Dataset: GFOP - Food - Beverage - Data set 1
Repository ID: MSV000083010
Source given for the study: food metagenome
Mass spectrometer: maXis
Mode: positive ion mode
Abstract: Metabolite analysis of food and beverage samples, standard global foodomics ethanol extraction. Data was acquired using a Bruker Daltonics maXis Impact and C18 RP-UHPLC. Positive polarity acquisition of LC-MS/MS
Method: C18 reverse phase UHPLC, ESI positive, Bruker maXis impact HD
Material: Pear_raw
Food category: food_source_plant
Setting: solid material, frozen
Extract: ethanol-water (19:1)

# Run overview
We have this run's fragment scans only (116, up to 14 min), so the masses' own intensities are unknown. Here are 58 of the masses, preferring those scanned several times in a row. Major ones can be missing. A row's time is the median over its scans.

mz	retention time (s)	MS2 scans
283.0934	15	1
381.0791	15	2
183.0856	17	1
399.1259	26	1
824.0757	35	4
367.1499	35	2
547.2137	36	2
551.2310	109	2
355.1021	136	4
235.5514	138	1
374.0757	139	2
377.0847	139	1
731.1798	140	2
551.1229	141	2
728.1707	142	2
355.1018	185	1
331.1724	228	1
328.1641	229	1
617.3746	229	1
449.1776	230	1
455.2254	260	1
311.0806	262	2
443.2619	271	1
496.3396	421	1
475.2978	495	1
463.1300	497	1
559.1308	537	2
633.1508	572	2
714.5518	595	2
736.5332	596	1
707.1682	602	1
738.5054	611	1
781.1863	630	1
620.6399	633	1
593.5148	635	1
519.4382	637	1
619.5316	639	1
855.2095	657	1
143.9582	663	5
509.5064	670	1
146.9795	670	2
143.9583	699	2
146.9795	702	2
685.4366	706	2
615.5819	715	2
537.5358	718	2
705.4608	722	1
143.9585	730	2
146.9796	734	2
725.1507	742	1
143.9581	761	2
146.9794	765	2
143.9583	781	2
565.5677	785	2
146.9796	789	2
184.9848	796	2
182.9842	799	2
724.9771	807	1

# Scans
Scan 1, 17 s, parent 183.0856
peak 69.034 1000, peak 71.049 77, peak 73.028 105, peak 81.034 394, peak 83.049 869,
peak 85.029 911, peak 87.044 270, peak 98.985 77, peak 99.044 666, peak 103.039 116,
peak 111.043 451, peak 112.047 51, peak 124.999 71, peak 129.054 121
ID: Level 3: C6H14O6 | [M+H]+ | Mannitol or isomer | OCC(O)C(O)C(O)C(O)CO. (Organooxygen compounds)

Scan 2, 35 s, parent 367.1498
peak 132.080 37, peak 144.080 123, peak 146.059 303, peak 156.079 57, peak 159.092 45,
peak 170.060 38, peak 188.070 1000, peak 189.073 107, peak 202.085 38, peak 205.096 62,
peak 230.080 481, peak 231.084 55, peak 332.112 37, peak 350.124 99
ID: C17H23N2O7+; most likely C17H22N2O7 as [M+H]+. No structure assigned. (p = 0.99).
Structure candidates for C17H22N2O7 [M+H]+, most likely first: Tryptophan 2-C-mannoside, NC(Cc1c(C2OC(CO)C(O)C(O)C2O)[nH]c2ccccc12)C(=O)O (0.29) | 1-beta-D-Glucopyranosyl-L-tryptophan, NC(Cc1cn(C2OC(CO)C(O)C(O)C2O)c2ccccc12)C(=O)O (0.09) | NC(Cc1c[nH]c2ccccc12)C(=O)OC1C(O)OC(CO)C(O)C1O (0.04) | something else (0.58)

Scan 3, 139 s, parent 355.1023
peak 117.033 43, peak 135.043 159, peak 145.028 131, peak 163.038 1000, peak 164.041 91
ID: Level 2: Chlorogenic Acid | C16H18O9 | [M+H]+ | O=C(C=Cc1ccc(O)c(O)c1)OC1CC(O)(C(=O)O)CC(O)C1O Could also be Cryptochlorogenic acid (O=C(C=Cc1ccc(O)c(O)c1)OC1C(O)CC(O)(C(=O)O)CC1O). Class: Organic oxygen compounds / Organooxygen compounds.

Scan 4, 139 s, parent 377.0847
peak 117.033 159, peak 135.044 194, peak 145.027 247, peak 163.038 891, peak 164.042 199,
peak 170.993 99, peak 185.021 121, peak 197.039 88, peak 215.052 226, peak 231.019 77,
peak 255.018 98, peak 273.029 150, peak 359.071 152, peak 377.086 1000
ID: Comes out with scan 3, and the two masses fit one molecule, C16H18O9, as [M+H]+ there and [M+Na]+ here. Tentative: Chlorogenic Acid (C16H18O9, [M+Na]+), O=C(C=Cc1ccc(O)c(O)c1)OC1CC(O)(C(=O)O)CC(O)C1O, or a close isomer. Could also be Cryptochlorogenic acid (O=C(C=Cc1ccc(O)c(O)c1)OC1C(O)CC(O)(C(=O)O)CC1O). (Organic oxygen compounds / Organooxygen compounds)

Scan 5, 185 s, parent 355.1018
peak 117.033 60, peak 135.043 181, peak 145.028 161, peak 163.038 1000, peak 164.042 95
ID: Chlorogenic Acid, C16H18O9, [M+H]+, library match (level 2). SMILES O=C(C=Cc1ccc(O)c(O)c1)OC1CC(O)(C(=O)O)CC(O)C1O The spectrum does not separate it from Cryptochlorogenic acid (O=C(C=Cc1ccc(O)c(O)c1)OC1C(O)CC(O)(C(=O)O)CC1O). (Organooxygen compounds)

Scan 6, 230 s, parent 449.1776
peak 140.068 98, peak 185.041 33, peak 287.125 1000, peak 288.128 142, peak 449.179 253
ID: C21H30NaO9+; most likely C21H30O9 as [M+Na]+. No structure assigned. (p = 0.93)

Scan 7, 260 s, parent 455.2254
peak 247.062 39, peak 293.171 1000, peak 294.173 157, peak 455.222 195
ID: C21H36NaO9+; most likely C21H36O9 as [M+Na]+. No structure assigned. A better scan would help confirm this. (p = 0.88).
Structure candidates for C21H36O9 [M+Na]+, most likely first: Glucosyl (2E,6E,10x)-10,11-dihydroxy-2,6-farnesadienoate, CC(=CC(=O)OC1OC(CO)C(O)C(O)C1O)CCC=C(C)CCC(O)C(C)(C)O (0.13) | something else (0.87)

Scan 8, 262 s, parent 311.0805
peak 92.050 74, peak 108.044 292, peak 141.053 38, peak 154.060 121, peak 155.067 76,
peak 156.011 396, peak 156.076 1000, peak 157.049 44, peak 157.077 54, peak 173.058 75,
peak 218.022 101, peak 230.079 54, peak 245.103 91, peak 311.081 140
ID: [M+H]+ of C12H14N4O4S, probably Sulfadimethoxine, COc1cc(NS(=O)(=O)c2ccc(N)cc2)nc(OC)n1. (p = 0.79). Likely class: Benzene and substituted derivatives.
Structure candidates for C12H14N4O4S [M+H]+, most likely first: Sulfadimethoxine, COc1cc(NS(=O)(=O)c2ccc(N)cc2)nc(OC)n1 (0.79) | sulphamoprine, COc1cc(OC)nc(NS(=O)(=O)c2ccc(N)cc2)n1 (0.09) | Sulfadoxine, COc1ncnc(NS(=O)(=O)c2ccc(N)cc2)c1OC (0.05) | something else (0.07)

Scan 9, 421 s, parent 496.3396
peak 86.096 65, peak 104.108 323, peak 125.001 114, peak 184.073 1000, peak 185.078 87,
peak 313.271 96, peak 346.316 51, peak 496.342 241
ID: Level 3: LPC 16:0 | C24H50NO7P | [M+H]+.

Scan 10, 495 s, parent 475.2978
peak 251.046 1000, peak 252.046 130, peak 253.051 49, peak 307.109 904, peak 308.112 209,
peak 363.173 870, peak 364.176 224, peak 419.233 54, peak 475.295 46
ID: C28H44O4P+; most likely C28H43O4P as [M+H]+. No structure assigned. (p = 0.90) Likely class: Organic phosphoric acids and derivatives.

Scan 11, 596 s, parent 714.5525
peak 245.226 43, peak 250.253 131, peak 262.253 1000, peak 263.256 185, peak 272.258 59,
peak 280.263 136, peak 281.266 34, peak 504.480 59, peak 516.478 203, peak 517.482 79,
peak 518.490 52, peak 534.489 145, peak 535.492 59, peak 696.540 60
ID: A weak lead: HexCer 34:2;O3, C40H75NO9, [M+H]+. (p = 0.53)

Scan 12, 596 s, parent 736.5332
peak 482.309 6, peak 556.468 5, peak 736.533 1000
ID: Comes out with scan 11, and the two masses fit one molecule, C40H75NO9, as [M+H]+ there and [M+Na]+ here. A weak lead: HexCer 34:2;O3, C40H75NO9, [M+Na]+. Another ion of the same compound would help confirm this. (p = 0.89)

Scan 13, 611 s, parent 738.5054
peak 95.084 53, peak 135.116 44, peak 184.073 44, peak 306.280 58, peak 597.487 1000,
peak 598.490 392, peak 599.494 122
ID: Level 3: PE 36:5 | C41H72NO8P | [M+H]+. Sum composition; the individual chains are not resolved.

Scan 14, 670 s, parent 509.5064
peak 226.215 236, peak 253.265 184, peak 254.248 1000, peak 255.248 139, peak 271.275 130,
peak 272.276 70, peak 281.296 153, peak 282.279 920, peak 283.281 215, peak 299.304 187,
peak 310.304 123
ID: C32H65N2O2+; most likely C32H64N2O2 as [M+H]+. No structure assigned. (p = 0.94). Likely class: Fatty Acyls.
Structure candidates for C32H64N2O2 [M+H]+, most likely first: N-[2-(tetradecanoylamino)ethyl]hexadecanamide, CCCCCCCCCCCCCCCC(=O)NCCNC(=O)CCCCCCCCCCCCC (0.50) | something else (0.50)

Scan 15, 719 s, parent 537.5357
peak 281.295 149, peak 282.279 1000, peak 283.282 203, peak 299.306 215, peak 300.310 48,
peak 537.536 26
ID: Tentatively N-[2-(hexadecanoylamino)ethyl]hexadecanamide, CCCCCCCCCCCCCCCC(=O)NCCNC(=O)CCCCCCCCCCCCCCC or a related isomer (C34H68N2O2, [M+H]+). (p = 0.68) Likely class: Fatty Acyls.

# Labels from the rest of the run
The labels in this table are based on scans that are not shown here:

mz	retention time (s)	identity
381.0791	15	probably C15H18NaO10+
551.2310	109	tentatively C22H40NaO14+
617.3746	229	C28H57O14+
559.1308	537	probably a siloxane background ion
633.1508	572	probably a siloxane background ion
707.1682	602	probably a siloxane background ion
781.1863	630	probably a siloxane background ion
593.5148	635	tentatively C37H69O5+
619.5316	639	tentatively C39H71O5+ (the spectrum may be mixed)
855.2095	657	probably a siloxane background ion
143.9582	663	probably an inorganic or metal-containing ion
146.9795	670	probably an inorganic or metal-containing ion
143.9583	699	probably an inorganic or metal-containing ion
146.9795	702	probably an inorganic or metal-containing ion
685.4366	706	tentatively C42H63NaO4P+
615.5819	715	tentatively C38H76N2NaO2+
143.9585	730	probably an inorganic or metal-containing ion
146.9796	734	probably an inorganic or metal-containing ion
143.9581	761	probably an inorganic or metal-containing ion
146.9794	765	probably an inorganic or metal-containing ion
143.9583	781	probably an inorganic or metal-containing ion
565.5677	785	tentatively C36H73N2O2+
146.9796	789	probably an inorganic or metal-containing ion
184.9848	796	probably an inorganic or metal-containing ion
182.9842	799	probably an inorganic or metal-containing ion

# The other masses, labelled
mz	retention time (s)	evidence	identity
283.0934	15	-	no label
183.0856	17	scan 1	tentatively Mannitol or an isomer, C6H14O6 [M+H]+
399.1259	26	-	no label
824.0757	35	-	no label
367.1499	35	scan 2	probably C17H22N2O7 [M+H]+
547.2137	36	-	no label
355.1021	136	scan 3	putatively Chlorogenic Acid or an isomer, C16H18O9 [M+H]+
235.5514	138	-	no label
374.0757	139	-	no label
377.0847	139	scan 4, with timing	probably [M+Na]+ of the molecule that gives 355.1021 (putatively Chlorogenic Acid or an isomer)
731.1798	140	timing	probably [2M+Na]+ of the molecule that gives 355.1021 (putatively Chlorogenic Acid or an isomer)
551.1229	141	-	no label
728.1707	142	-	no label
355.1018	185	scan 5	putatively Chlorogenic Acid or an isomer, C16H18O9 [M+H]+
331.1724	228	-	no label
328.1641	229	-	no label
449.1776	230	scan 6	probably C21H30O9 [M+Na]+
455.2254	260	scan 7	probably C21H36O9 [M+Na]+
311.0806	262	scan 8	likely Sulfadimethoxine, C12H14N4O4S [M+H]+, often an added standard
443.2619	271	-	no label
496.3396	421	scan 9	LPC 16:0, C24H50NO7P [M+H]+
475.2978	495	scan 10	probably C28H43O4P [M+H]+
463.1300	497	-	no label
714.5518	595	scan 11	tentatively HexCer 34:2;O3, C40H75NO9 [M+H]+
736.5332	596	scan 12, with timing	probably [M+Na]+ of the molecule that gives 714.5518 (tentatively HexCer 34:2;O3)
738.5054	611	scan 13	PE 36:5, C41H72NO8P [M+H]+
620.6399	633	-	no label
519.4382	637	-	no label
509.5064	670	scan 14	probably C32H64N2O2 [M+H]+
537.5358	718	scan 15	tentatively N-[2-(hexadecanoylamino)ethyl]hexadecanamide or an isomer, C34H68N2O2 [M+H]+, usually a lab contaminant
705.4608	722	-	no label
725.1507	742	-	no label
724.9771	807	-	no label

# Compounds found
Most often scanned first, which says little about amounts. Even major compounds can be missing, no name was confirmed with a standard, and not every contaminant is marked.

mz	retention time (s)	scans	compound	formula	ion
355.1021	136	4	putatively Chlorogenic Acid or an isomer	C16H18O9	[M+H]+
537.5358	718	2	tentatively N-[2-(hexadecanoylamino)ethyl]hexadecanamide or an isomer, usually a lab contaminant	C34H68N2O2	[M+H]+
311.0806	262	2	likely Sulfadimethoxine, often an added standard	C12H14N4O4S	[M+H]+
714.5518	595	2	tentatively HexCer 34:2;O3	C40H75NO9	[M+H]+
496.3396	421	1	LPC 16:0	C24H50NO7P	[M+H]+
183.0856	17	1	tentatively Mannitol or an isomer	C6H14O6	[M+H]+
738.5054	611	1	PE 36:5	C41H72NO8P	[M+H]+